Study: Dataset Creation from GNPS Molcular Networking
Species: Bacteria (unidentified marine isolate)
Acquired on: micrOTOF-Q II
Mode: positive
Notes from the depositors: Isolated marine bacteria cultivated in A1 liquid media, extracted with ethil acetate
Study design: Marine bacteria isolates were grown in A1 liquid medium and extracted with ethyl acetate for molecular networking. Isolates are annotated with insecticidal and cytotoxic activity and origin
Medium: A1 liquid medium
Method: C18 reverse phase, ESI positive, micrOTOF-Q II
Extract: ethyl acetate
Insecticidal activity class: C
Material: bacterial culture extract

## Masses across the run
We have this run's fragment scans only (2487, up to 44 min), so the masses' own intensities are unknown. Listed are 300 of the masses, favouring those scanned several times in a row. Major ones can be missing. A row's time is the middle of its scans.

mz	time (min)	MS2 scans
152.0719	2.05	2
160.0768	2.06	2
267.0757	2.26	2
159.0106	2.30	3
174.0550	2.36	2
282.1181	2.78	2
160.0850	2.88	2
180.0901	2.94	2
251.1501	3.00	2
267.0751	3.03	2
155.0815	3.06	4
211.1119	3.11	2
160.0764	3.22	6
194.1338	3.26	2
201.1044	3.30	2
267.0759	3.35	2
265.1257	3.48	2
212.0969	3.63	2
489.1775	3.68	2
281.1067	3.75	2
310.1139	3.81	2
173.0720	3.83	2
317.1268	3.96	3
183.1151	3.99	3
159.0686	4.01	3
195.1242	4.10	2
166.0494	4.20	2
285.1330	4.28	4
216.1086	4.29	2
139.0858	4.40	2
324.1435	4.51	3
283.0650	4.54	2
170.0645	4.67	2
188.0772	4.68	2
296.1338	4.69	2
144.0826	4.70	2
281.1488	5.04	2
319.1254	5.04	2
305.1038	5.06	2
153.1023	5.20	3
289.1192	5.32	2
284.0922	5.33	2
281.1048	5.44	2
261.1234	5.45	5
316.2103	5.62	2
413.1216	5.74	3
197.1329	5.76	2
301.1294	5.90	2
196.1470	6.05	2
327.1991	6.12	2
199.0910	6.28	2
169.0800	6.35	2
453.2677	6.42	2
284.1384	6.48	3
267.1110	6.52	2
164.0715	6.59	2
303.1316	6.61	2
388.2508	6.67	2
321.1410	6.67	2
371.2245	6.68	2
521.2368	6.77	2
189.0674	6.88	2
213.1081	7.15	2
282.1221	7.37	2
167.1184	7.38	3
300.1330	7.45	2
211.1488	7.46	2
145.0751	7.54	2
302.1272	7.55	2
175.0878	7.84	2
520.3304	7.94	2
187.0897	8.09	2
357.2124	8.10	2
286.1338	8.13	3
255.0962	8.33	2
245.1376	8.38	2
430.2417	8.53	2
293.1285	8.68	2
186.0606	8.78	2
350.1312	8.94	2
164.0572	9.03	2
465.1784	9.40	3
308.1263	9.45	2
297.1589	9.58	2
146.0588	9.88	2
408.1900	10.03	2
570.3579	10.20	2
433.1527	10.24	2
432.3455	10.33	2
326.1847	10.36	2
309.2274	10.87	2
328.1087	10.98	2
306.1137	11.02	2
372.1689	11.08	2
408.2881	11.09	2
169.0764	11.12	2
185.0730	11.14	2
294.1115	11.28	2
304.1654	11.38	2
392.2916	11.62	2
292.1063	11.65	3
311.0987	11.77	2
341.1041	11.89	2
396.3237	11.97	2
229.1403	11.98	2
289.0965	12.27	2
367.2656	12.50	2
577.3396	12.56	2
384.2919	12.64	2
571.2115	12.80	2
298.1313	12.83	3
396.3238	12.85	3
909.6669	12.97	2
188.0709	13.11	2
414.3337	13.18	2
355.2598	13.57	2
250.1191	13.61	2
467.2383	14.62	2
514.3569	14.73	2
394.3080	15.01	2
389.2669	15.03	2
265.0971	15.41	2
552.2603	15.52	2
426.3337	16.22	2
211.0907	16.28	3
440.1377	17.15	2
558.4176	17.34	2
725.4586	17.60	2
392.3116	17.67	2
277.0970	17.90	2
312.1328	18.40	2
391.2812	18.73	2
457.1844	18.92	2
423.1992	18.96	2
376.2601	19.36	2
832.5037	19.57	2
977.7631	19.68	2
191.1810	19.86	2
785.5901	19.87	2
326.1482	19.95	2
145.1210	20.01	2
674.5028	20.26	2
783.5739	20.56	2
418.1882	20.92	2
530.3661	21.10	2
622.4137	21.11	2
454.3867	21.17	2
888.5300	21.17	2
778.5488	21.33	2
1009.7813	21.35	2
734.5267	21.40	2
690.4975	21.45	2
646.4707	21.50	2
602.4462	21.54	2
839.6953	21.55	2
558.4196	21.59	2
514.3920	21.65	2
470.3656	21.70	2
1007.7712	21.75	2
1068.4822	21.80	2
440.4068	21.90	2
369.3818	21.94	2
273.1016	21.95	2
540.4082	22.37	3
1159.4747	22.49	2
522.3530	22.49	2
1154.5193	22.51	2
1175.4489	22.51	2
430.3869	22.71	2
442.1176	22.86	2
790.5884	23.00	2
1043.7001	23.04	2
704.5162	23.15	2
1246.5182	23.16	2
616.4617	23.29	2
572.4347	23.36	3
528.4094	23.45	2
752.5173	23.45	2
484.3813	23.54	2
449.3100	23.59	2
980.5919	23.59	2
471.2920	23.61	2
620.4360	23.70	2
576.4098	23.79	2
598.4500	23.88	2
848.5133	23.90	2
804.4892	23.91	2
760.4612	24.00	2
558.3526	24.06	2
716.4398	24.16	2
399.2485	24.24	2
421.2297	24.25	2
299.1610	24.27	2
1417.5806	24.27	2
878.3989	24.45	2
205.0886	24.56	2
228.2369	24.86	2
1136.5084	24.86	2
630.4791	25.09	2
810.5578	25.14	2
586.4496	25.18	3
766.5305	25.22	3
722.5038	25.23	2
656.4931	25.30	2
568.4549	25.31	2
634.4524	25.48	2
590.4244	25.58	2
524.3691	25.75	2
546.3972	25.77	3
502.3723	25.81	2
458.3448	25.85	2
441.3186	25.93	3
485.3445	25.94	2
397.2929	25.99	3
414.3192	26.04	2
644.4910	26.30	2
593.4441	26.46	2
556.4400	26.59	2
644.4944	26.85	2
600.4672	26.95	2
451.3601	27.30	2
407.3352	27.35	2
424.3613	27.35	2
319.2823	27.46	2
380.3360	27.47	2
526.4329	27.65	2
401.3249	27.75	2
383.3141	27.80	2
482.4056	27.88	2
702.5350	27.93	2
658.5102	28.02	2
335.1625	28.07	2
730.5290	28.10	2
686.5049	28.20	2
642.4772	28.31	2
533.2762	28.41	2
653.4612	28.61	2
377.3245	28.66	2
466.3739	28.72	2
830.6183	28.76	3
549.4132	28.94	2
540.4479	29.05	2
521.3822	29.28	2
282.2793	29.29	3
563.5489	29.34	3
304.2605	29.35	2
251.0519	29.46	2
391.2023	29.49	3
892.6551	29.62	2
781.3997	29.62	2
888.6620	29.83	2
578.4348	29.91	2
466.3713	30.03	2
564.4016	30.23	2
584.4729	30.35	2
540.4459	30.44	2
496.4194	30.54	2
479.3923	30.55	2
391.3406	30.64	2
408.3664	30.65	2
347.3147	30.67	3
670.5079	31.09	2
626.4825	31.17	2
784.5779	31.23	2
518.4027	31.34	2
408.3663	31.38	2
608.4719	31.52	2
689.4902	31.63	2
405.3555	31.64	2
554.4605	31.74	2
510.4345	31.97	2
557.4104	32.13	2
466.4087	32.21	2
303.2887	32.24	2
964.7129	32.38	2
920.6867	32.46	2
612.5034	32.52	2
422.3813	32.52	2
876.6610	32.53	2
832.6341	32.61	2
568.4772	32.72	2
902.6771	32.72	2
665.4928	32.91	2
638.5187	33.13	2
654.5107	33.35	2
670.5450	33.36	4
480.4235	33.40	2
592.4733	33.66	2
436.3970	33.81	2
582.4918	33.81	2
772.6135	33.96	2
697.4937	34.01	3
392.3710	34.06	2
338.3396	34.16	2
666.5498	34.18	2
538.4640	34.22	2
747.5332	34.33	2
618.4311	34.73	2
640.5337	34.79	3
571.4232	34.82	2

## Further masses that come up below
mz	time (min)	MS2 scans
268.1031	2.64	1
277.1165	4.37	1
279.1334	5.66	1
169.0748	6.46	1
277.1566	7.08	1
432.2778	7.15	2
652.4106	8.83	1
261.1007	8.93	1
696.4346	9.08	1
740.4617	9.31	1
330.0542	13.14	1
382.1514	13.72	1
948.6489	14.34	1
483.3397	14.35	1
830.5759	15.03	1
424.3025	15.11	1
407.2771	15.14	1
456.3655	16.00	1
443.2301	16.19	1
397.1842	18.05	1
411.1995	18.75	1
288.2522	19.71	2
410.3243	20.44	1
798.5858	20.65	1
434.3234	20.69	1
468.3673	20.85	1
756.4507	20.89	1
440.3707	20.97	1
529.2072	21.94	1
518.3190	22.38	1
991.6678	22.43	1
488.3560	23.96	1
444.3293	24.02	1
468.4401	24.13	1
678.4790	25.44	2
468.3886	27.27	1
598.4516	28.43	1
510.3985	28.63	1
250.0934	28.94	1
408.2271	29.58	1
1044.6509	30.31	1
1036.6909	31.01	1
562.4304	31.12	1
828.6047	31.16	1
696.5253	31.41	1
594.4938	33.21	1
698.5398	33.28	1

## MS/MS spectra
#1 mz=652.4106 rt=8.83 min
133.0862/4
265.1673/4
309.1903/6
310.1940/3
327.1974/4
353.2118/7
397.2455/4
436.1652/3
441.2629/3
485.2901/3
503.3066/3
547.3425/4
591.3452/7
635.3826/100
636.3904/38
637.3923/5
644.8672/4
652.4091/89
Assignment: Mass differences fit NH3 to 635.3826. [M+NH4]+ of C28H58O15, probably HO-PEG14-OH, OCCOCCOCCOCCOCCOCCOCCOCCOCCOCCOCCOCCOCCOCCO. Confidence 0.76. Likely class: Organooxygen compounds.
Ranked candidates for C28H58O15 [M+NH4]+:
- HO-PEG14-OH, OCCOCCOCCOCCOCCOCCOCCOCCOCCOCCOCCOCCOCCOCCO 0.76
- something else 0.24

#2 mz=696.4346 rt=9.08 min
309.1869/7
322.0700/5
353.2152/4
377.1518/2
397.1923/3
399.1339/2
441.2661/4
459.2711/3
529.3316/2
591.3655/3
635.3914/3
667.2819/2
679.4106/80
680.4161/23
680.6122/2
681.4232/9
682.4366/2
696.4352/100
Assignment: Tentatively HO-PEG15-OH, OCCOCCOCCOCCOCCOCCOCCOCCOCCOCCOCCOCCOCCOCCOCCO (C30H62O16, [M+NH4]+). Confidence 0.54.
Ranked candidates for C30H62O16 [M+NH4]+:
- HO-PEG15-OH, OCCOCCOCCOCCOCCOCCOCCOCCOCCOCCOCCOCCOCCOCCOCCO 0.54
- something else 0.46

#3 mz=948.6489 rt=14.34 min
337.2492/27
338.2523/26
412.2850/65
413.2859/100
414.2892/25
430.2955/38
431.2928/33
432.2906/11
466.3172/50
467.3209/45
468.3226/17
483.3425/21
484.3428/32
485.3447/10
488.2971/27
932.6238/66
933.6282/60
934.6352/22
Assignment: Tentatively glycocholic acid, CC(CCC(=O)NCC(=O)O)C1CCC2C3C(O)CC4CC(O)CCC4(C)C3CC(O)C12C (C26H43NO6, [2M+NH4]+). Confidence 0.52. Likely class: Steroids and steroid derivatives. This ion alone may not settle the call.

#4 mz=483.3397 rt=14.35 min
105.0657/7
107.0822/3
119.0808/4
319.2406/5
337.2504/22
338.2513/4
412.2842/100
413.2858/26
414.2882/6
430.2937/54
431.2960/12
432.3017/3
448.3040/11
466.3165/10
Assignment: Comes out with scan 3, and together they fit one molecule, C26H43NO6, as [2M+NH4]+ there and [M+NH4]+ here. glycocholic acid, CC(CCC(=O)NCC(=O)O)C1CCC2C3C(O)CC4CC(O)CCC4(C)C3CC(O)C12C or a close isomer (C26H43NO6, [M+NH4]+). Confidence 1.00. Likely class: Steroids and steroid derivatives.
Ranked candidates for C26H43NO6 [M+NH4]+:
- glycocholic acid, CC(CCC(=O)NCC(=O)O)C1CCC2C3C(O)CC4CC(O)CCC4(C)C3CC(O)C12C 0.36
- CC(CCC(=O)NCC(=O)O)C1CCC2C3(O)CCC4CC(O)CCC4(C)C3CC(O)C12C 0.15
- glycohyocholic acid, CC(CCC(=O)NCC(=O)O)C1CCC2C3C(O)C(O)C4CC(O)CCC4(C)C3CCC12C 0.13
- CC(CCC(=O)NCC(=O)O)C1CCC2C3CC(O)C4CC(O)CCC4(C)C3CC(O)C12C 0.12
- something else 0.24

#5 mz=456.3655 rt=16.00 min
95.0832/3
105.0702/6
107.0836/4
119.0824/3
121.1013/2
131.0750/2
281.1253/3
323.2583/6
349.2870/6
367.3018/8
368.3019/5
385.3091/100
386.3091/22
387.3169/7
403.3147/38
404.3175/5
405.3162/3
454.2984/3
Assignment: Tentatively CC(O)C(O)CCC(C)C1CCC2C3C(O)CC4CC(O)CCC4(C)C3CC(O)C12C or a related isomer (C26H46O5, [M+NH4]+). Confidence 0.52. Likely class: Steroids and steroid derivatives.
Ranked candidates for C26H46O5 [M+NH4]+:
- CC(O)C(O)CCC(C)C1CCC2C3C(O)CC4CC(O)CCC4(C)C3CC(O)C12C 0.26
- CC(CCC(O)CCO)C1CCC2C3C(O)CC4CC(O)CCC4(C)C3CC(O)C12C 0.15
- something else 0.59

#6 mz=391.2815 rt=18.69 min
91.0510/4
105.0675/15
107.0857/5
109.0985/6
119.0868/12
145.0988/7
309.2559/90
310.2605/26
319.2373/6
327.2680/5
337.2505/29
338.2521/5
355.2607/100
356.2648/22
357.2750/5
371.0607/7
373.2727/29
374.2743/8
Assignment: [M+H]+ of C24H38O4. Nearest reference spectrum 12-Ketolithocholic acid, CC(CCC(=O)O)C1CCC2C3CCC4CC(O)CCC4(C)C3CC(=O)C12C; the fit is partial, so an isomer is as likely. Belongs to Lipids and lipid-like molecules / Steroids and steroid derivatives.

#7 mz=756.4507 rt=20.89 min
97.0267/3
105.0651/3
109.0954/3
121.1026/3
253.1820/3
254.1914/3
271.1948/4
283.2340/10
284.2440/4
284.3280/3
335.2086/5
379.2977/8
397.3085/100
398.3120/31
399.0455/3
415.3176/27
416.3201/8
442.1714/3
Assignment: Tentatively Melongoside F, CC1CCC2(OC1)OC1CC3C4CC=C5CC(OC6OC(CO)C(O)C(O)C6OC6OC(CO)C(O)C(O)C6O)CCC5(C)C4CCC3(C)C1C2C or a related isomer (C39H62O13, [M+NH4]+). Confidence 0.51. Likely class: Steroids and steroid derivatives.
Ranked candidates for C39H62O13 [M+NH4]+:
- Melongoside F, CC1CCC2(OC1)OC1CC3C4CC=C5CC(OC6OC(CO)C(O)C(O)C6OC6OC(CO)C(O)C(O)C6O)CCC5(C)C4CCC3(C)C1C2C 0.28
- Funkioside C, CC1CCC2(OC1)OC1CC3C4CC=C5CC(OC6OC(CO)C(OC7OC(CO)C(O)C(O)C7O)C(O)C6O)CCC5(C)C4CCC3(C)C1C2C 0.25
- CC1CCC2(OC1)OC1CC3C4CC=C5CC(OC6OC(CO)C(O)C(OC7OC(CO)C(O)C(O)C7O)C6O)CCC5(C)C4CCC3(C)C1C2C 0.18
- something else 0.29

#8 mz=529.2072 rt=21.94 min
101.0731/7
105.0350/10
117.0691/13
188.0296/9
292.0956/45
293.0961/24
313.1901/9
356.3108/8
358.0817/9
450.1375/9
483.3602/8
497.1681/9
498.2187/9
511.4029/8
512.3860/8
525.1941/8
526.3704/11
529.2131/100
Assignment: [M+Na]+ of C32H30N2O4, probably Asperphenamate, O=C(NC(COC(=O)C(Cc1ccccc1)NC(=O)c1ccccc1)Cc1ccccc1)c1ccccc1.

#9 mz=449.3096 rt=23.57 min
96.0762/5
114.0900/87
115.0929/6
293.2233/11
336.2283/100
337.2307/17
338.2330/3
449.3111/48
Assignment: Tentatively CC1(C)CC(NC(=O)N2CCCCCC2=O)CC(C)(CNC(=O)N2CCCCCC2=O)C1 (C24H40N4O4, [M+H]+). Confidence 0.58. Likely class: Azepanes.
Ranked candidates for C24H40N4O4 [M+H]+:
- CC1(C)CC(NC(=O)N2CCCCCC2=O)CC(C)(CNC(=O)N2CCCCCC2=O)C1 0.58
- something else 0.42

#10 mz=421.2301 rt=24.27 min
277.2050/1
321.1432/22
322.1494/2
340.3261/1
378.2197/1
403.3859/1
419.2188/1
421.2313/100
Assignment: Tentatively Tri(butoxyethyl)phosphate, CCCCOCCOP(=O)(OCCOCCCC)OCCOCCCC (C18H39O7P, [M+Na]+). Confidence 0.66.
Ranked candidates for C18H39O7P [M+Na]+:
- Tri(butoxyethyl)phosphate, CCCCOCCOP(=O)(OCCOCCCC)OCCOCCCC 0.66
- something else 0.34

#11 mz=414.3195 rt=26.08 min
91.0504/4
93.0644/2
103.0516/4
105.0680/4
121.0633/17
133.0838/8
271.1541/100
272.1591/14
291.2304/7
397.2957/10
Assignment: Tentatively CCCCCCC(C)(C)c1ccc(OCCOCCOCCOCCO)cc1 or a related isomer (C23H40O5, [M+NH4]+). Confidence 0.51.
Ranked candidates for C23H40O5 [M+NH4]+:
- CCCCCCC(C)(C)c1ccc(OCCOCCOCCOCCO)cc1 0.41
- something else 0.59

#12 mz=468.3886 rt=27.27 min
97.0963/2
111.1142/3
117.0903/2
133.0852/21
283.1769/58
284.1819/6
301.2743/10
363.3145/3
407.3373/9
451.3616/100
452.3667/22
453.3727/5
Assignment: Mass differences fit NH3 to 451.3616. Tentatively Hexaethylene glycol monododecyl ether, CCCCCCCCCCCCOCCOCCOCCOCCOCCOCCO or a related isomer (C24H50O7, [M+NH4]+). Confidence 0.68. Likely class: Organooxygen compounds.

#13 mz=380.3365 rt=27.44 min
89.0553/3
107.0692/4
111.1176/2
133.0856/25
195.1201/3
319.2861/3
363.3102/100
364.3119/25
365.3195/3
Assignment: Mass differences fit NH3 to 363.3102. Likely 3,6,9,12-Tetraoxatetracosan-1-ol, CCCCCCCCCCCCOCCOCCOCCOCCO or a close isomer (C20H42O5, [M+NH4]+). Confidence 0.85. Likely class: Organooxygen compounds.

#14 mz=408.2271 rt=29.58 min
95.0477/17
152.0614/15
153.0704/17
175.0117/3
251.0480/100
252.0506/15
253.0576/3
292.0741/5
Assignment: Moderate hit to Isodecyl diphenyl phosphate, CC(C)CCCCCCCOP(=O)(Oc1ccccc1)Oc1ccccc1; C22H31O4P as [M+NH4]+. The formula is firmer than the structure.

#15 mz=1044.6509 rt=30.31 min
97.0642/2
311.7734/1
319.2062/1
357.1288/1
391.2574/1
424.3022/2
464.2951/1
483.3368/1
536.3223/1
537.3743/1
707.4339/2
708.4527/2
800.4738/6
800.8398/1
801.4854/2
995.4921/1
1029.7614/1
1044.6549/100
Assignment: Likely Surfactin B, CC(C)CCCCCCCCC1CC(=O)NC(CCC(=O)O)C(=O)NC(CC(C)C)C(=O)NC(CC(C)C)C(=O)NC(C(C)C)C(=O)NC(CC(=O)O)C(=O)NC(CC(C)C)C(=O)NC(CC(C)C)C(=O)O1 or a close isomer (C52H91N7O13, [M+Na]+). Confidence 0.85. Likely class: Peptidomimetics. This ion alone may not settle the call.

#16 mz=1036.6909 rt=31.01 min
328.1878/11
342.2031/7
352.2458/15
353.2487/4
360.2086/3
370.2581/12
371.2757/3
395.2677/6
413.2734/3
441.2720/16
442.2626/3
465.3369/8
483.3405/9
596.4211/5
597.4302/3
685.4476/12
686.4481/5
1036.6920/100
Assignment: Tentatively Pumilacidin B, CC(C)CCCCCCCCCC1CC(=O)NC(CCC(=O)O)C(=O)NC(CC(C)C)C(=O)NC(CC(C)C)C(=O)NC(CC(C)C)C(=O)NC(CC(=O)O)C(=O)NC(CC(C)C)C(=O)NC(C(C)C)C(=O)O1 or a related isomer (C53H93N7O13, [M+H]+). Confidence 0.51.

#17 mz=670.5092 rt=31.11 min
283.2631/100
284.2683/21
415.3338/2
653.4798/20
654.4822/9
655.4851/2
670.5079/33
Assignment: Mass differences fit NH3 to 653.4798. Tentatively CCCCCCCCCCCCCCCC(=O)OCCOCCOCCOCCOCCOCCOCCOCCOCCO or a related isomer (C34H68O11, [M+NH4]+). Confidence 0.70. Likely class: Fatty Acyls.

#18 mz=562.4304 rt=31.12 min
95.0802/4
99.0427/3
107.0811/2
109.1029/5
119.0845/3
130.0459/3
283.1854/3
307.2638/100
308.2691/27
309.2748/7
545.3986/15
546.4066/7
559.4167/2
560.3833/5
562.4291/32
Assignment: Mass differences fit NH3 to 545.3986. Tentatively CCCCCC=CCC=CCCCCCCCC(=O)OCCOCCOCCOCCOCCOCCO or a related isomer (C30H56O8, [M+NH4]+). Confidence 0.65. Likely class: Fatty Acyls.

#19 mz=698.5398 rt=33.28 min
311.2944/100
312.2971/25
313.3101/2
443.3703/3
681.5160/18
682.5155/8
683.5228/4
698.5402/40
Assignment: Tentatively CCCCCCCCCCCCCCCCCC(=O)OCCOCCOCCOCCOCCOCCOCCOCCOCCO or a related isomer (C36H72O11, [M+NH4]+). Confidence 0.69. Likely class: Fatty Acyls.

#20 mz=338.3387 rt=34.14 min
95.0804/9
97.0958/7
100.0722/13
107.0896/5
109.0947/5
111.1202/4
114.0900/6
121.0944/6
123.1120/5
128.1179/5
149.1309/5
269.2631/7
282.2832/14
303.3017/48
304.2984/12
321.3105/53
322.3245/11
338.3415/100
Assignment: Mass differences fit NH3 to 321.3105, H2O + NH3 to 303.3017. Likely the lipid FA 22:1 amide (C22H43NO, [M+H]+). Confidence 0.75.

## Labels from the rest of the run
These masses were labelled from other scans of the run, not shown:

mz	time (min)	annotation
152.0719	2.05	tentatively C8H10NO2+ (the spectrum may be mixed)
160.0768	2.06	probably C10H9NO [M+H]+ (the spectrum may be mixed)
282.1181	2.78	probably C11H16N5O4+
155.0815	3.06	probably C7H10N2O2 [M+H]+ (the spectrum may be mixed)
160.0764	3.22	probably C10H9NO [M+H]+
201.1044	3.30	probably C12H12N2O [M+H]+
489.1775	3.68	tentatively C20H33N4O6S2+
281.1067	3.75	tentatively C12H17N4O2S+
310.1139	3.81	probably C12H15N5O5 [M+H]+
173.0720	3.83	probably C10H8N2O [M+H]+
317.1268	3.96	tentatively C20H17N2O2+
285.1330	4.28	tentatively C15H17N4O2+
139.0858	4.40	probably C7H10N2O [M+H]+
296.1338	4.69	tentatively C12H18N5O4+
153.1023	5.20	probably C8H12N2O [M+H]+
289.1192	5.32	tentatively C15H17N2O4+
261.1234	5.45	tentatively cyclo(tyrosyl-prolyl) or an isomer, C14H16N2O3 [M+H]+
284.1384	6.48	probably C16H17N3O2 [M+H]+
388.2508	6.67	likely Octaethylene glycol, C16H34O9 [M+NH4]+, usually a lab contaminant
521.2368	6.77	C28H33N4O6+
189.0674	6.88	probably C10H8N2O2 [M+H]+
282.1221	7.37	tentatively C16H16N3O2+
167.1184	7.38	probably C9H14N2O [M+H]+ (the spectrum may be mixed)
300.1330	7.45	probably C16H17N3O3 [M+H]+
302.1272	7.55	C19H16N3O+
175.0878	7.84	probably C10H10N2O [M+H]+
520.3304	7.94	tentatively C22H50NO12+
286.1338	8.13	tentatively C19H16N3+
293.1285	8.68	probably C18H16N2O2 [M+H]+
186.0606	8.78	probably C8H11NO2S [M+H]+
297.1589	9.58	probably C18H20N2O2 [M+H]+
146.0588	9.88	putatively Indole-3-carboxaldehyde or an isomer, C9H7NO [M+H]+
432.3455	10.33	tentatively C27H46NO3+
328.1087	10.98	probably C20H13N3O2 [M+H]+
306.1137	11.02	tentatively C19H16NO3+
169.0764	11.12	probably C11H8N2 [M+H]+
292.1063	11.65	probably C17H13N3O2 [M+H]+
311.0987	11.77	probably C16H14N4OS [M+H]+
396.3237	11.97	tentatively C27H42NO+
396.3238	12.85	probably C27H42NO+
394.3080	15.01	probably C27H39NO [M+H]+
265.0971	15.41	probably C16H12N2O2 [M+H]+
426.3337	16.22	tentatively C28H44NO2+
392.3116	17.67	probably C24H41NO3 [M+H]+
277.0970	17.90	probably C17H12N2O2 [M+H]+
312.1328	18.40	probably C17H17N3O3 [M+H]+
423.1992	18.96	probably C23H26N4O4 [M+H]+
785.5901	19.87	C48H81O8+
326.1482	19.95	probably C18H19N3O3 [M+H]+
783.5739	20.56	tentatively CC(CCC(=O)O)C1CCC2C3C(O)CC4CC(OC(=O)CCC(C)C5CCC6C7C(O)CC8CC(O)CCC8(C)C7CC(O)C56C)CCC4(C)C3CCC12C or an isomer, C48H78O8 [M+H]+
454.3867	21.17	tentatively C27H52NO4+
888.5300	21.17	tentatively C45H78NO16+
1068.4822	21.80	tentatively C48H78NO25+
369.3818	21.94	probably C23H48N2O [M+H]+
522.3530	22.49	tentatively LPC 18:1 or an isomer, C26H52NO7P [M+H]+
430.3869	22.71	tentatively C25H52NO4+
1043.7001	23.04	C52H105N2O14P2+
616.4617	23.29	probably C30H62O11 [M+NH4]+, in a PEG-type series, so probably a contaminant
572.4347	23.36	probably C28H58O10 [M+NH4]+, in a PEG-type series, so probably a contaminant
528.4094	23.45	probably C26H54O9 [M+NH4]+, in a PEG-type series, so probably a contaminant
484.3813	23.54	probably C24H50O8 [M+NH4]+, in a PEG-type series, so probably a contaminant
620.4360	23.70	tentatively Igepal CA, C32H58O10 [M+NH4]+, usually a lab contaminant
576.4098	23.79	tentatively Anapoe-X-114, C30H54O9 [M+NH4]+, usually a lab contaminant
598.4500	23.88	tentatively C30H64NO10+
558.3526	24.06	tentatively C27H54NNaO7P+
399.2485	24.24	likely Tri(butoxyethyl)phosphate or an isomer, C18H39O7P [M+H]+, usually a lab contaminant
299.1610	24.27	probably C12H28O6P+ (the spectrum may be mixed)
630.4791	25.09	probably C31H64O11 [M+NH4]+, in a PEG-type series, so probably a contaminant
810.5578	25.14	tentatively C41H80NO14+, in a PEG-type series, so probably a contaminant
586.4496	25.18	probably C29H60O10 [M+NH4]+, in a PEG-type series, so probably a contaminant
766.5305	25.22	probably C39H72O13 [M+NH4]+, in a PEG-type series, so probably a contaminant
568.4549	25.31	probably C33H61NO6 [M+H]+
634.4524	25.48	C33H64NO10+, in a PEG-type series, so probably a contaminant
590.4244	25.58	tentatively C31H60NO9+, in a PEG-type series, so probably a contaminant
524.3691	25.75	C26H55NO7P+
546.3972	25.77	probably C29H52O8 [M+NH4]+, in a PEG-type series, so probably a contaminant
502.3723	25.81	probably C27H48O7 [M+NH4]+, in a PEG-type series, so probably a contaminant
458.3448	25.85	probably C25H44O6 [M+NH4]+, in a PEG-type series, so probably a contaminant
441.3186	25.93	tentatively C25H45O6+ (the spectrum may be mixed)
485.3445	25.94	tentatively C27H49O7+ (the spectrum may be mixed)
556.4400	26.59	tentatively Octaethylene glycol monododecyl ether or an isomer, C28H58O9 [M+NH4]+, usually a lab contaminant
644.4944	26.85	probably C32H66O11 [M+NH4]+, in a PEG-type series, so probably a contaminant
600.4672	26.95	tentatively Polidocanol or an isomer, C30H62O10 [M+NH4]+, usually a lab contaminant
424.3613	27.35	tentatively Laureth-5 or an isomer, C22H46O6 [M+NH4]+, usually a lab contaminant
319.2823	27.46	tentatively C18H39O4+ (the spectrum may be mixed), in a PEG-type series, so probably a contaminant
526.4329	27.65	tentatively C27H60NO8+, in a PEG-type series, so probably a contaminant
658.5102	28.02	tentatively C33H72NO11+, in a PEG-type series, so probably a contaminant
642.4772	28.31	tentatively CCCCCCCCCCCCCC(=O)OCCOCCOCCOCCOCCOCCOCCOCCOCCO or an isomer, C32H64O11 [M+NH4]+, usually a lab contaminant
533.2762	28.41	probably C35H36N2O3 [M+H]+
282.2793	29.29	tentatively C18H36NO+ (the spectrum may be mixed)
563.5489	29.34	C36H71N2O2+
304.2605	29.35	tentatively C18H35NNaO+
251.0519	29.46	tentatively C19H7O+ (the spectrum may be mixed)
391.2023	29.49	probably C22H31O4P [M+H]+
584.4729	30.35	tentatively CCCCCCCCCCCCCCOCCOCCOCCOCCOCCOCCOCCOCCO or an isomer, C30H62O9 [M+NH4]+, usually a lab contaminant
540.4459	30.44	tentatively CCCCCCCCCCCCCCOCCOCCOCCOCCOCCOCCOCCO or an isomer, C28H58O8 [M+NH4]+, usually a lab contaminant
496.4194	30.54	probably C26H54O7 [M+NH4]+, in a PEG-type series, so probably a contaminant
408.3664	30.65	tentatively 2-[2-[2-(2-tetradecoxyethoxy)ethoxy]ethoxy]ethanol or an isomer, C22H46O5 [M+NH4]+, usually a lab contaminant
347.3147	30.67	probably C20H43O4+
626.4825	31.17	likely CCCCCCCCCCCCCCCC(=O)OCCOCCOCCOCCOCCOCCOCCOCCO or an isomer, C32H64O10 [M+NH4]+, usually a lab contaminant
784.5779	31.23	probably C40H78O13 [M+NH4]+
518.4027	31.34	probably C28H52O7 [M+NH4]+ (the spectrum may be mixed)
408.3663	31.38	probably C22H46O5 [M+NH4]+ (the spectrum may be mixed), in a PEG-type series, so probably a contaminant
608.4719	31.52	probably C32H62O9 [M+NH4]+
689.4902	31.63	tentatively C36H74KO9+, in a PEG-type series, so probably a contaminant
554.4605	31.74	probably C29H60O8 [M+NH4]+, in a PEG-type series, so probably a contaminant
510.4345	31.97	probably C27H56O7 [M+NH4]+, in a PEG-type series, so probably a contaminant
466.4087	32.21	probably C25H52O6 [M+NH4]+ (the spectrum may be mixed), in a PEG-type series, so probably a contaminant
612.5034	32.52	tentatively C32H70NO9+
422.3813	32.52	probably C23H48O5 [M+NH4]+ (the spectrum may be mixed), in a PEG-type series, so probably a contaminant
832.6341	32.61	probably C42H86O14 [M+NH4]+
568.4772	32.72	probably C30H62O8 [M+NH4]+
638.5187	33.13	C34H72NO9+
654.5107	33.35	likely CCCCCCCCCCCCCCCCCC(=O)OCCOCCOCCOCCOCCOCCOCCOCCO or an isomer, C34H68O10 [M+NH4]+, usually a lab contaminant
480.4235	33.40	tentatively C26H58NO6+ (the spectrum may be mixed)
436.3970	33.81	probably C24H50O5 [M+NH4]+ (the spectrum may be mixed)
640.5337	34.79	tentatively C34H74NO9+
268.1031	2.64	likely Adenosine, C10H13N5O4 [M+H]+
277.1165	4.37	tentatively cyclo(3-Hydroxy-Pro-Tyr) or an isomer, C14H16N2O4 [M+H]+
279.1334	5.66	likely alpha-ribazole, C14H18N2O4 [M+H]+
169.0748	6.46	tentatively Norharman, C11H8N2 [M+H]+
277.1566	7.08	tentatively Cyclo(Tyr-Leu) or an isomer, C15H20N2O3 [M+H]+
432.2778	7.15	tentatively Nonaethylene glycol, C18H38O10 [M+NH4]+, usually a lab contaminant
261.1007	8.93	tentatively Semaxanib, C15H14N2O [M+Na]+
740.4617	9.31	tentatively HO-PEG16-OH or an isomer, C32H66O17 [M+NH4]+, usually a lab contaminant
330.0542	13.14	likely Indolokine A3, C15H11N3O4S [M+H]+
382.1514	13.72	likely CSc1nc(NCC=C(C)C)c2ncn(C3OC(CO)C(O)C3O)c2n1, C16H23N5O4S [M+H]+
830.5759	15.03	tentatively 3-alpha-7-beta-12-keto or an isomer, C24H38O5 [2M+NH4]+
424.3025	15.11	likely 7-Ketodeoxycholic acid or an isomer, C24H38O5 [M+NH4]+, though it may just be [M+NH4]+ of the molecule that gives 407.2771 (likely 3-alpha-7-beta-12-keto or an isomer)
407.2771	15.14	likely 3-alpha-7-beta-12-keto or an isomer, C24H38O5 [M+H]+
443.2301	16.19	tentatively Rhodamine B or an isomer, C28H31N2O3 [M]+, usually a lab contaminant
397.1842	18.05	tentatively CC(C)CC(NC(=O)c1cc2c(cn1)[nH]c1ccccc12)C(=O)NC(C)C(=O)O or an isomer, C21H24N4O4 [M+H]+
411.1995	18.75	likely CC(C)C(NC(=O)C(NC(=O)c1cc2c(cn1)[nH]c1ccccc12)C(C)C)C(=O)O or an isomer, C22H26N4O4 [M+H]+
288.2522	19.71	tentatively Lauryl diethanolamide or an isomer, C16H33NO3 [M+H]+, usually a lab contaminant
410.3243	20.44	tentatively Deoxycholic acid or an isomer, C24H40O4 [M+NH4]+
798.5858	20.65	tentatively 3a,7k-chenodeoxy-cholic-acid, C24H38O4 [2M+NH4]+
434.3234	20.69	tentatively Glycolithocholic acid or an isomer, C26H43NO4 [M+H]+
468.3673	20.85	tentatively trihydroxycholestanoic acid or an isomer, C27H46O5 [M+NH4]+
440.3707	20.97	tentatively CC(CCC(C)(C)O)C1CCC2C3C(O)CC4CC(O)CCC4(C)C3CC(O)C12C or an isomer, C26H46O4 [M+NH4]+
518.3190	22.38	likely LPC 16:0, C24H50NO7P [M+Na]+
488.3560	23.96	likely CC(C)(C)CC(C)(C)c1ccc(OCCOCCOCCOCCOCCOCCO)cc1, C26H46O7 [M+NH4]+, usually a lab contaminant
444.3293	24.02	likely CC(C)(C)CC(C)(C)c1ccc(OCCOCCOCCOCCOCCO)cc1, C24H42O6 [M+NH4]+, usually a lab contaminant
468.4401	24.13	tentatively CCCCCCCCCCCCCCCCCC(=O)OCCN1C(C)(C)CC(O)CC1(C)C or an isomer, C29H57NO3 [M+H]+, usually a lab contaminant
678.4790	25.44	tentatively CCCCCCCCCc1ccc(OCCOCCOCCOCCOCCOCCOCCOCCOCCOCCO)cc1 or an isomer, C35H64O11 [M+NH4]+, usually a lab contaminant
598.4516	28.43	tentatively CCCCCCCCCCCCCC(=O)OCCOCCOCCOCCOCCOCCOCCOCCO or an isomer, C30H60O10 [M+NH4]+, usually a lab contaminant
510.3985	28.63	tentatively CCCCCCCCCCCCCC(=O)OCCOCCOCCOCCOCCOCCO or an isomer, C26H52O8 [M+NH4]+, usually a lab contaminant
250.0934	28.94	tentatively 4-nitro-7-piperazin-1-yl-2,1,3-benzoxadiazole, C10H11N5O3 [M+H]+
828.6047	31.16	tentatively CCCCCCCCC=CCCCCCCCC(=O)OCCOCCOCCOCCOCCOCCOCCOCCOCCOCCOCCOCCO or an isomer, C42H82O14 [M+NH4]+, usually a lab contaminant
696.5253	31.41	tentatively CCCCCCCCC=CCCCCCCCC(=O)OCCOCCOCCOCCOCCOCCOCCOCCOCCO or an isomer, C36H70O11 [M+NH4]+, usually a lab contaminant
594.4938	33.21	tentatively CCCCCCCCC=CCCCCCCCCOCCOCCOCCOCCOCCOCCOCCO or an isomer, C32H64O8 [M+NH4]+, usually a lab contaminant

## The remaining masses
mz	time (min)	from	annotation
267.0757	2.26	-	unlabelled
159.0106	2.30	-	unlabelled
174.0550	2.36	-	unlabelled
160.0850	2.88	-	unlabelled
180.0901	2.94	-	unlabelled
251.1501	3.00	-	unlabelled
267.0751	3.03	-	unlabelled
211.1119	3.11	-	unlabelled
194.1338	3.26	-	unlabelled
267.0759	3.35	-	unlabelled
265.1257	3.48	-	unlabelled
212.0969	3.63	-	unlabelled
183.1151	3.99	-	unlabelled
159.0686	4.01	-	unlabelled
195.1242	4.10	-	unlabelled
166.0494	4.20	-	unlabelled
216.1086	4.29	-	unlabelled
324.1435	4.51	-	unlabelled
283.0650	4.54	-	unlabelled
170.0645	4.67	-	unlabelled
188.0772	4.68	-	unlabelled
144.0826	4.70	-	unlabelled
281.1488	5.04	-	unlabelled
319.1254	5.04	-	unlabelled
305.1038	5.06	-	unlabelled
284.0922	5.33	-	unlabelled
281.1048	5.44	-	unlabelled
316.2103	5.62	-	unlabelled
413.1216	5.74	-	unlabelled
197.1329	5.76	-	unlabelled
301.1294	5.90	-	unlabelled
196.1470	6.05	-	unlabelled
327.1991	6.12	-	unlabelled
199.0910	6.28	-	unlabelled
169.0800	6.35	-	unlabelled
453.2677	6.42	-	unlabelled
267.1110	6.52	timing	probably [M+H-NH3]+ of the molecule that gives 284.1384 (C16H17N3O2)
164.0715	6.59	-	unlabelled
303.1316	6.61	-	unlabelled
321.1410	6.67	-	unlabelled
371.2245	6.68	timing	probably [M+H]+ of the molecule that gives 388.2508 (likely Octaethylene glycol), usually a lab contaminant
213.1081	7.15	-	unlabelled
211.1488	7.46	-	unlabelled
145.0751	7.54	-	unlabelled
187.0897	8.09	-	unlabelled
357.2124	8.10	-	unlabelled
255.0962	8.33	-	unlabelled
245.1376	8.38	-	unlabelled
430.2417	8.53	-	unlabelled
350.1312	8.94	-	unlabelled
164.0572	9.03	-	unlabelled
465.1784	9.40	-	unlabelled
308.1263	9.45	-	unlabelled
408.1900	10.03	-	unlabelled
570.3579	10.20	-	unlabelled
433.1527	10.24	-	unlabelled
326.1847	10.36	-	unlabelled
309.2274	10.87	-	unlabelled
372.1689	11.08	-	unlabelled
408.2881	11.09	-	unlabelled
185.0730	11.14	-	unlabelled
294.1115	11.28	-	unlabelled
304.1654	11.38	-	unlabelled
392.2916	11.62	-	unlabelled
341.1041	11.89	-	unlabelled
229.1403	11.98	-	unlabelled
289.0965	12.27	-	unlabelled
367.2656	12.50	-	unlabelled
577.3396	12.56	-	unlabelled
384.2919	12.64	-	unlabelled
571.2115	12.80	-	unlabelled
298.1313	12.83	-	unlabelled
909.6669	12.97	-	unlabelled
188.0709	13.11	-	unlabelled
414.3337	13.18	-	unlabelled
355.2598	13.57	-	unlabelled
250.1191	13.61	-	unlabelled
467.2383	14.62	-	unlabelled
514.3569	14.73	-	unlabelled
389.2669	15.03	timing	probably [M+H-H2O]+ of the molecule that gives 830.5759 (tentatively 3-alpha-7-beta-12-keto or an isomer)
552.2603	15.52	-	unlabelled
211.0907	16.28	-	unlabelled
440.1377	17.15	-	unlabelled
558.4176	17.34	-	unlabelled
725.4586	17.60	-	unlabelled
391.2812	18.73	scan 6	tentatively 12-Ketolithocholic acid or an isomer, C24H38O4 [M+H]+
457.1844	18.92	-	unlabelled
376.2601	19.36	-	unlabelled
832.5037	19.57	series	likely a PEG-type polymer or detergent, one of a series with steps of C2H4O
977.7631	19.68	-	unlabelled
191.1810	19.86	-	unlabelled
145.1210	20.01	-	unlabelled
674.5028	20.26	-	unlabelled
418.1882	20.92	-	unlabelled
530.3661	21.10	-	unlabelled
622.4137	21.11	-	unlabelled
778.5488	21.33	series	likely a PEG-type polymer or detergent, one of a series with steps of C2H4O
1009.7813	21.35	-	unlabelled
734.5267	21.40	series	likely a PEG-type polymer or detergent, one of a series with steps of C2H4O
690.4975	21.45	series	likely a PEG-type polymer or detergent, one of a series with steps of C2H4O
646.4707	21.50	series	likely a PEG-type polymer or detergent, one of a series with steps of C2H4O
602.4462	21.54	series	likely a PEG-type polymer or detergent, one of a series with steps of C2H4O
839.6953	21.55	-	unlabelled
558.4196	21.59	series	likely a PEG-type polymer or detergent, one of a series with steps of C2H4O
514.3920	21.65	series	likely a PEG-type polymer or detergent, one of a series with steps of C2H4O
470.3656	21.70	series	likely a PEG-type polymer or detergent, one of a series with steps of C2H4O
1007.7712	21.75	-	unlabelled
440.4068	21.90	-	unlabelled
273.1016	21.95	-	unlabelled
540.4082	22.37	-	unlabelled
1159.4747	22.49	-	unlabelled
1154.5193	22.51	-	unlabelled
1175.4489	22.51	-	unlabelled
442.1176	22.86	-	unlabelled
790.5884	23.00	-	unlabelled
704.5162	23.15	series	likely a PEG-type polymer or detergent, one of a series with steps of C2H4O
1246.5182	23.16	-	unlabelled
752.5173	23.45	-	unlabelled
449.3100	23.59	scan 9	tentatively CC1(C)CC(NC(=O)N2CCCCCC2=O)CC(C)(CNC(=O)N2CCCCCC2=O)C1, C24H40N4O4 [M+H]+, usually a lab contaminant
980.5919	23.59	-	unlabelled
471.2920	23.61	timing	probably [M+Na]+ of the molecule that gives 449.3100 (C24H40N4O4), usually a lab contaminant
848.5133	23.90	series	likely a PEG-type polymer or detergent, one of a series with steps of C2H4O
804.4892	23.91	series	likely a PEG-type polymer or detergent, one of a series with steps of C2H4O
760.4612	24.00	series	likely a PEG-type polymer or detergent, one of a series with steps of C2H4O
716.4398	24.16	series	likely a PEG-type polymer or detergent, one of a series with steps of C2H4O
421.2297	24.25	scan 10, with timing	probably [M+Na]+ of the molecule that gives 399.2485 (likely Tri(butoxyethyl)phosphate or an isomer), usually a lab contaminant
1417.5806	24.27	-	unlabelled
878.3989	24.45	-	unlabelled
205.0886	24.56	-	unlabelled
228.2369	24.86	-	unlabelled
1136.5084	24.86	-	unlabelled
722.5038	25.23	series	likely a PEG-type polymer or detergent, one of a series with steps of C2H4O
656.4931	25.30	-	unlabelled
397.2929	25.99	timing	probably [M+H]+ of the molecule that gives 414.3192 (tentatively CCCCCCC(C)(C)c1ccc(OCCOCCOCCOCCO)cc1 or an isomer), usually a lab contaminant
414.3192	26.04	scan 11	tentatively CCCCCCC(C)(C)c1ccc(OCCOCCOCCOCCO)cc1 or an isomer, C23H40O5 [M+NH4]+, usually a lab contaminant
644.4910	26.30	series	likely a PEG-type polymer or detergent, one of a series with steps of C2H4O
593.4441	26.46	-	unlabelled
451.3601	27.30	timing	probably [M+H]+ of the molecule that gives 468.3886 (tentatively Hexaethylene glycol monododecyl ether or an isomer), usually a lab contaminant
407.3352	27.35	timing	probably [M+H]+ of the molecule that gives 424.3613 (tentatively Laureth-5 or an isomer), usually a lab contaminant
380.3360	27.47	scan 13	likely 3,6,9,12-Tetraoxatetracosan-1-ol or an isomer, C20H42O5 [M+NH4]+, usually a lab contaminant
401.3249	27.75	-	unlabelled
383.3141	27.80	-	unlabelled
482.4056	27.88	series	likely a PEG-type polymer or detergent, one of a series with steps of C2H4O
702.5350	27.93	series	likely a PEG-type polymer or detergent, one of a series with steps of C2H4O
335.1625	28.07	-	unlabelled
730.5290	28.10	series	likely a PEG-type polymer or detergent, one of a series with steps of C2H4O
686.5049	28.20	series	likely a PEG-type polymer or detergent, one of a series with steps of C2H4O
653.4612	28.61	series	likely a PEG-type polymer or detergent, one of a series with steps of C2H4O
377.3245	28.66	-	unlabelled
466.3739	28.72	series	likely a PEG-type polymer or detergent, one of a series with steps of C2H4O
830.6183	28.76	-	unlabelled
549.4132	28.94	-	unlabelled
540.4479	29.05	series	likely a PEG-type polymer or detergent, one of a series with steps of C2H4O
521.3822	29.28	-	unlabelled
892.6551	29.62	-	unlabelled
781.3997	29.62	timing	probably [2M+H]+ of the molecule that gives 408.2271 (tentatively Isodecyl diphenyl phosphate or an isomer), usually a lab contaminant
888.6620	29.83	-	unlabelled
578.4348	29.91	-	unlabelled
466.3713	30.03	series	likely a PEG-type polymer or detergent, one of a series with steps of C2H4O
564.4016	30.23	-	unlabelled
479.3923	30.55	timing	probably [M+H]+ of the molecule that gives 496.4194 (C26H54O7), in a PEG-type series, so probably a contaminant
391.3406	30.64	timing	probably [M+H]+ of the molecule that gives 408.3664 (C22H46O5), usually a lab contaminant
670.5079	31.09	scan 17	tentatively CCCCCCCCCCCCCCCC(=O)OCCOCCOCCOCCOCCOCCOCCOCCOCCO or an isomer, C34H68O11 [M+NH4]+, usually a lab contaminant
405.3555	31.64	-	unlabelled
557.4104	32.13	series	likely a PEG-type polymer or detergent, one of a series with steps of C2H4O
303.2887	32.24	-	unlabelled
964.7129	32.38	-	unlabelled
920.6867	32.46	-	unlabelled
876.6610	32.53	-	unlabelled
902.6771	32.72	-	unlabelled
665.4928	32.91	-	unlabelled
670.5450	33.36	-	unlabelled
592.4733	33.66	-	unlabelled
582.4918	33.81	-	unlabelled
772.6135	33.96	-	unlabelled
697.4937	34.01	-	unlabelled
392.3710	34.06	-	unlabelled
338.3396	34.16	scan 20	likely FA 22:1 amide, C22H43NO [M+H]+, usually a lab contaminant
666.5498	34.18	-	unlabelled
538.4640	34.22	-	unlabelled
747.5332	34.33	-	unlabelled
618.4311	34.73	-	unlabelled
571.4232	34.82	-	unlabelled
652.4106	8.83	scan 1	likely HO-PEG14-OH, C28H58O15 [M+NH4]+, usually a lab contaminant
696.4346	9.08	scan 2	tentatively HO-PEG15-OH, C30H62O16 [M+NH4]+, usually a lab contaminant
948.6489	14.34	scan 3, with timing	probably [2M+NH4]+ of the molecule that gives 483.3397 (glycocholic acid or an isomer)
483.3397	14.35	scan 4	glycocholic acid or an isomer, C26H43NO6 [M+NH4]+
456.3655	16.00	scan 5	tentatively CC(O)C(O)CCC(C)C1CCC2C3C(O)CC4CC(O)CCC4(C)C3CC(O)C12C or an isomer, C26H46O5 [M+NH4]+
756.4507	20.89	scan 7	tentatively Melongoside F or an isomer, C39H62O13 [M+NH4]+
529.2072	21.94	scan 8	likely Asperphenamate, C32H30N2O4 [M+Na]+
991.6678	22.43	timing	probably [2M+H]+ of the molecule that gives 518.3190 (likely LPC 16:0)
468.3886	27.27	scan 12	tentatively Hexaethylene glycol monododecyl ether or an isomer, C24H50O7 [M+NH4]+, usually a lab contaminant
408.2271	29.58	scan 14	tentatively Isodecyl diphenyl phosphate or an isomer, C22H31O4P [M+NH4]+, usually a lab contaminant
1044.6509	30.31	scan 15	likely Surfactin B or an isomer, C52H91N7O13 [M+Na]+
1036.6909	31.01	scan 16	tentatively Pumilacidin B or an isomer, C53H93N7O13 [M+H]+
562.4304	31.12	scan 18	tentatively CCCCCC=CCC=CCCCCCCCC(=O)OCCOCCOCCOCCOCCOCCO or an isomer, C30H56O8 [M+NH4]+, usually a lab contaminant
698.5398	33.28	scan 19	tentatively CCCCCCCCCCCCCCCCCC(=O)OCCOCCOCCOCCOCCOCCOCCOCCOCCO or an isomer, C36H72O11 [M+NH4]+, usually a lab contaminant

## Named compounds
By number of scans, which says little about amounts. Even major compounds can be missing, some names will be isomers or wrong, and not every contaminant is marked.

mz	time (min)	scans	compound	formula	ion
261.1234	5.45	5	tentatively cyclo(tyrosyl-prolyl) or an isomer	C14H16N2O3	[M+H]+
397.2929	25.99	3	tentatively CCCCCCC(C)(C)c1ccc(OCCOCCOCCOCCO)cc1 or an isomer, usually a lab contaminant	C23H40O5	probably [M+H]+
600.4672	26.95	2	tentatively Polidocanol or an isomer, usually a lab contaminant	C30H62O10	[M+NH4]+
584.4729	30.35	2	tentatively CCCCCCCCCCCCCCOCCOCCOCCOCCOCCOCCOCCOCCO or an isomer, usually a lab contaminant	C30H62O9	[M+NH4]+
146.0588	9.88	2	putatively Indole-3-carboxaldehyde or an isomer	C9H7NO	[M+H]+
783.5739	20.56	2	tentatively CC(CCC(=O)O)C1CCC2C3C(O)CC4CC(OC(=O)CCC(C)C5CCC6C7C(O)CC8CC(O)CCC8(C)C7CC(O)C56C)CCC4(C)C3CCC12C or an isomer	C48H78O8	[M+H]+
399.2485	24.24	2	likely Tri(butoxyethyl)phosphate or an isomer, usually a lab contaminant	C18H39O7P	[M+H]+
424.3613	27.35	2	tentatively Laureth-5 or an isomer, usually a lab contaminant	C22H46O6	[M+NH4]+
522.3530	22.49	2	tentatively LPC 18:1 or an isomer	C26H52NO7P	[M+H]+
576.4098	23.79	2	tentatively Anapoe-X-114, usually a lab contaminant	C30H54O9	[M+NH4]+
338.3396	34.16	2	likely FA 22:1 amide, usually a lab contaminant	C22H43NO	[M+H]+
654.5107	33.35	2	likely CCCCCCCCCCCCCCCCCC(=O)OCCOCCOCCOCCOCCOCCOCCOCCO or an isomer, usually a lab contaminant	C34H68O10	[M+NH4]+
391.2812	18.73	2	tentatively 12-Ketolithocholic acid or an isomer	C24H38O4	[M+H]+
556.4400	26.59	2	tentatively Octaethylene glycol monododecyl ether or an isomer, usually a lab contaminant	C28H58O9	[M+NH4]+
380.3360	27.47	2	likely 3,6,9,12-Tetraoxatetracosan-1-ol or an isomer, usually a lab contaminant	C20H42O5	[M+NH4]+
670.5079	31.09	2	tentatively CCCCCCCCCCCCCCCC(=O)OCCOCCOCCOCCOCCOCCOCCOCCOCCO or an isomer, usually a lab contaminant	C34H68O11	[M+NH4]+
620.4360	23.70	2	tentatively Igepal CA, usually a lab contaminant	C32H58O10	[M+NH4]+
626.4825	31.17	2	likely CCCCCCCCCCCCCCCC(=O)OCCOCCOCCOCCOCCOCCOCCOCCO or an isomer, usually a lab contaminant	C32H64O10	[M+NH4]+
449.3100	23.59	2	tentatively CC1(C)CC(NC(=O)N2CCCCCC2=O)CC(C)(CNC(=O)N2CCCCCC2=O)C1, usually a lab contaminant	C24H40N4O4	[M+H]+
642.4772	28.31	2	tentatively CCCCCCCCCCCCCC(=O)OCCOCCOCCOCCOCCOCCOCCOCCOCCO or an isomer, usually a lab contaminant	C32H64O11	[M+NH4]+
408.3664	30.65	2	tentatively 2-[2-[2-(2-tetradecoxyethoxy)ethoxy]ethoxy]ethanol or an isomer, usually a lab contaminant	C22H46O5	[M+NH4]+
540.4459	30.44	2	tentatively CCCCCCCCCCCCCCOCCOCCOCCOCCOCCOCCOCCO or an isomer, usually a lab contaminant	C28H58O8	[M+NH4]+
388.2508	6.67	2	likely Octaethylene glycol, usually a lab contaminant	C16H34O9	[M+NH4]+
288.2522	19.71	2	tentatively Lauryl diethanolamide or an isomer, usually a lab contaminant	C16H33NO3	[M+H]+
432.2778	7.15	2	tentatively Nonaethylene glycol, usually a lab contaminant	C18H38O10	[M+NH4]+
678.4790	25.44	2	tentatively CCCCCCCCCc1ccc(OCCOCCOCCOCCOCCOCCOCCOCCOCCOCCO)cc1 or an isomer, usually a lab contaminant	C35H64O11	[M+NH4]+
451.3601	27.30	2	tentatively Hexaethylene glycol monododecyl ether or an isomer, usually a lab contaminant	C24H50O7	probably [M+H]+
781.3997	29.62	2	tentatively Isodecyl diphenyl phosphate or an isomer, usually a lab contaminant	C22H31O4P	probably [2M+H]+
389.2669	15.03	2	tentatively 3-alpha-7-beta-12-keto or an isomer	C24H38O5	probably [M+H-H2O]+
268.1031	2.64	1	likely Adenosine	C10H13N5O4	[M+H]+
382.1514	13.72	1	likely CSc1nc(NCC=C(C)C)c2ncn(C3OC(CO)C(O)C3O)c2n1	C16H23N5O4S	[M+H]+
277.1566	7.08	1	tentatively Cyclo(Tyr-Leu) or an isomer	C15H20N2O3	[M+H]+
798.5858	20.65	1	tentatively 3a,7k-chenodeoxy-cholic-acid	C24H38O4	[2M+NH4]+
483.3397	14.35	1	glycocholic acid or an isomer	C26H43NO6	[M+NH4]+
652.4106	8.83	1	likely HO-PEG14-OH, usually a lab contaminant	C28H58O15	[M+NH4]+
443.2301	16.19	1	tentatively Rhodamine B or an isomer, usually a lab contaminant	C28H31N2O3	[M]+
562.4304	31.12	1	tentatively CCCCCC=CCC=CCCCCCCCC(=O)OCCOCCOCCOCCOCCOCCO or an isomer, usually a lab contaminant	C30H56O8	[M+NH4]+
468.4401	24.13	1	tentatively CCCCCCCCCCCCCCCCCC(=O)OCCN1C(C)(C)CC(O)CC1(C)C or an isomer, usually a lab contaminant	C29H57NO3	[M+H]+
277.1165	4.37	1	tentatively cyclo(3-Hydroxy-Pro-Tyr) or an isomer	C14H16N2O4	[M+H]+
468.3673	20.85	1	tentatively trihydroxycholestanoic acid or an isomer	C27H46O5	[M+NH4]+
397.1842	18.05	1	tentatively CC(C)CC(NC(=O)c1cc2c(cn1)[nH]c1ccccc12)C(=O)NC(C)C(=O)O or an isomer	C21H24N4O4	[M+H]+
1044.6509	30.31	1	likely Surfactin B or an isomer	C52H91N7O13	[M+Na]+
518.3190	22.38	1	likely LPC 16:0	C24H50NO7P	[M+Na]+
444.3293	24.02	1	likely CC(C)(C)CC(C)(C)c1ccc(OCCOCCOCCOCCOCCO)cc1, usually a lab contaminant	C24H42O6	[M+NH4]+
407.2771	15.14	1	likely 3-alpha-7-beta-12-keto or an isomer	C24H38O5	[M+H]+
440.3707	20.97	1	tentatively CC(CCC(C)(C)O)C1CCC2C3C(O)CC4CC(O)CCC4(C)C3CC(O)C12C or an isomer	C26H46O4	[M+NH4]+
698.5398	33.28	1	tentatively CCCCCCCCCCCCCCCCCC(=O)OCCOCCOCCOCCOCCOCCOCCOCCOCCO or an isomer, usually a lab contaminant	C36H72O11	[M+NH4]+
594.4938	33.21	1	tentatively CCCCCCCCC=CCCCCCCCCOCCOCCOCCOCCOCCOCCOCCO or an isomer, usually a lab contaminant	C32H64O8	[M+NH4]+
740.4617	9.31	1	tentatively HO-PEG16-OH or an isomer, usually a lab contaminant	C32H66O17	[M+NH4]+
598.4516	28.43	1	tentatively CCCCCCCCCCCCCC(=O)OCCOCCOCCOCCOCCOCCOCCOCCO or an isomer, usually a lab contaminant	C30H60O10	[M+NH4]+
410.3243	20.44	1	tentatively Deoxycholic acid or an isomer	C24H40O4	[M+NH4]+
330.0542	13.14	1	likely Indolokine A3	C15H11N3O4S	[M+H]+
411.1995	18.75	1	likely CC(C)C(NC(=O)C(NC(=O)c1cc2c(cn1)[nH]c1ccccc12)C(C)C)C(=O)O or an isomer	C22H26N4O4	[M+H]+
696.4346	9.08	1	tentatively HO-PEG15-OH, usually a lab contaminant	C30H62O16	[M+NH4]+
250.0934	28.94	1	tentatively 4-nitro-7-piperazin-1-yl-2,1,3-benzoxadiazole	C10H11N5O3	[M+H]+
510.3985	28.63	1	tentatively CCCCCCCCCCCCCC(=O)OCCOCCOCCOCCOCCOCCO or an isomer, usually a lab contaminant	C26H52O8	[M+NH4]+
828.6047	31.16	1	tentatively CCCCCCCCC=CCCCCCCCC(=O)OCCOCCOCCOCCOCCOCCOCCOCCOCCOCCOCCOCCO or an isomer, usually a lab contaminant	C42H82O14	[M+NH4]+
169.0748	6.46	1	tentatively Norharman	C11H8N2	[M+H]+
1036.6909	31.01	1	tentatively Pumilacidin B or an isomer	C53H93N7O13	[M+H]+
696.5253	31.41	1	tentatively CCCCCCCCC=CCCCCCCCC(=O)OCCOCCOCCOCCOCCOCCOCCOCCOCCO or an isomer, usually a lab contaminant	C36H70O11	[M+NH4]+
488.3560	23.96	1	likely CC(C)(C)CC(C)(C)c1ccc(OCCOCCOCCOCCOCCOCCO)cc1, usually a lab contaminant	C26H46O7	[M+NH4]+
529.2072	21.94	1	likely Asperphenamate	C32H30N2O4	[M+Na]+
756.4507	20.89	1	tentatively Melongoside F or an isomer	C39H62O13	[M+NH4]+
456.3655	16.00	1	tentatively CC(O)C(O)CCC(C)C1CCC2C3C(O)CC4CC(O)CCC4(C)C3CC(O)C12C or an isomer	C26H46O5	[M+NH4]+
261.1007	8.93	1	tentatively Semaxanib	C15H14N2O	[M+Na]+
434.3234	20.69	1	tentatively Glycolithocholic acid or an isomer	C26H43NO4	[M+H]+
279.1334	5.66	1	likely alpha-ribazole	C14H18N2O4	[M+H]+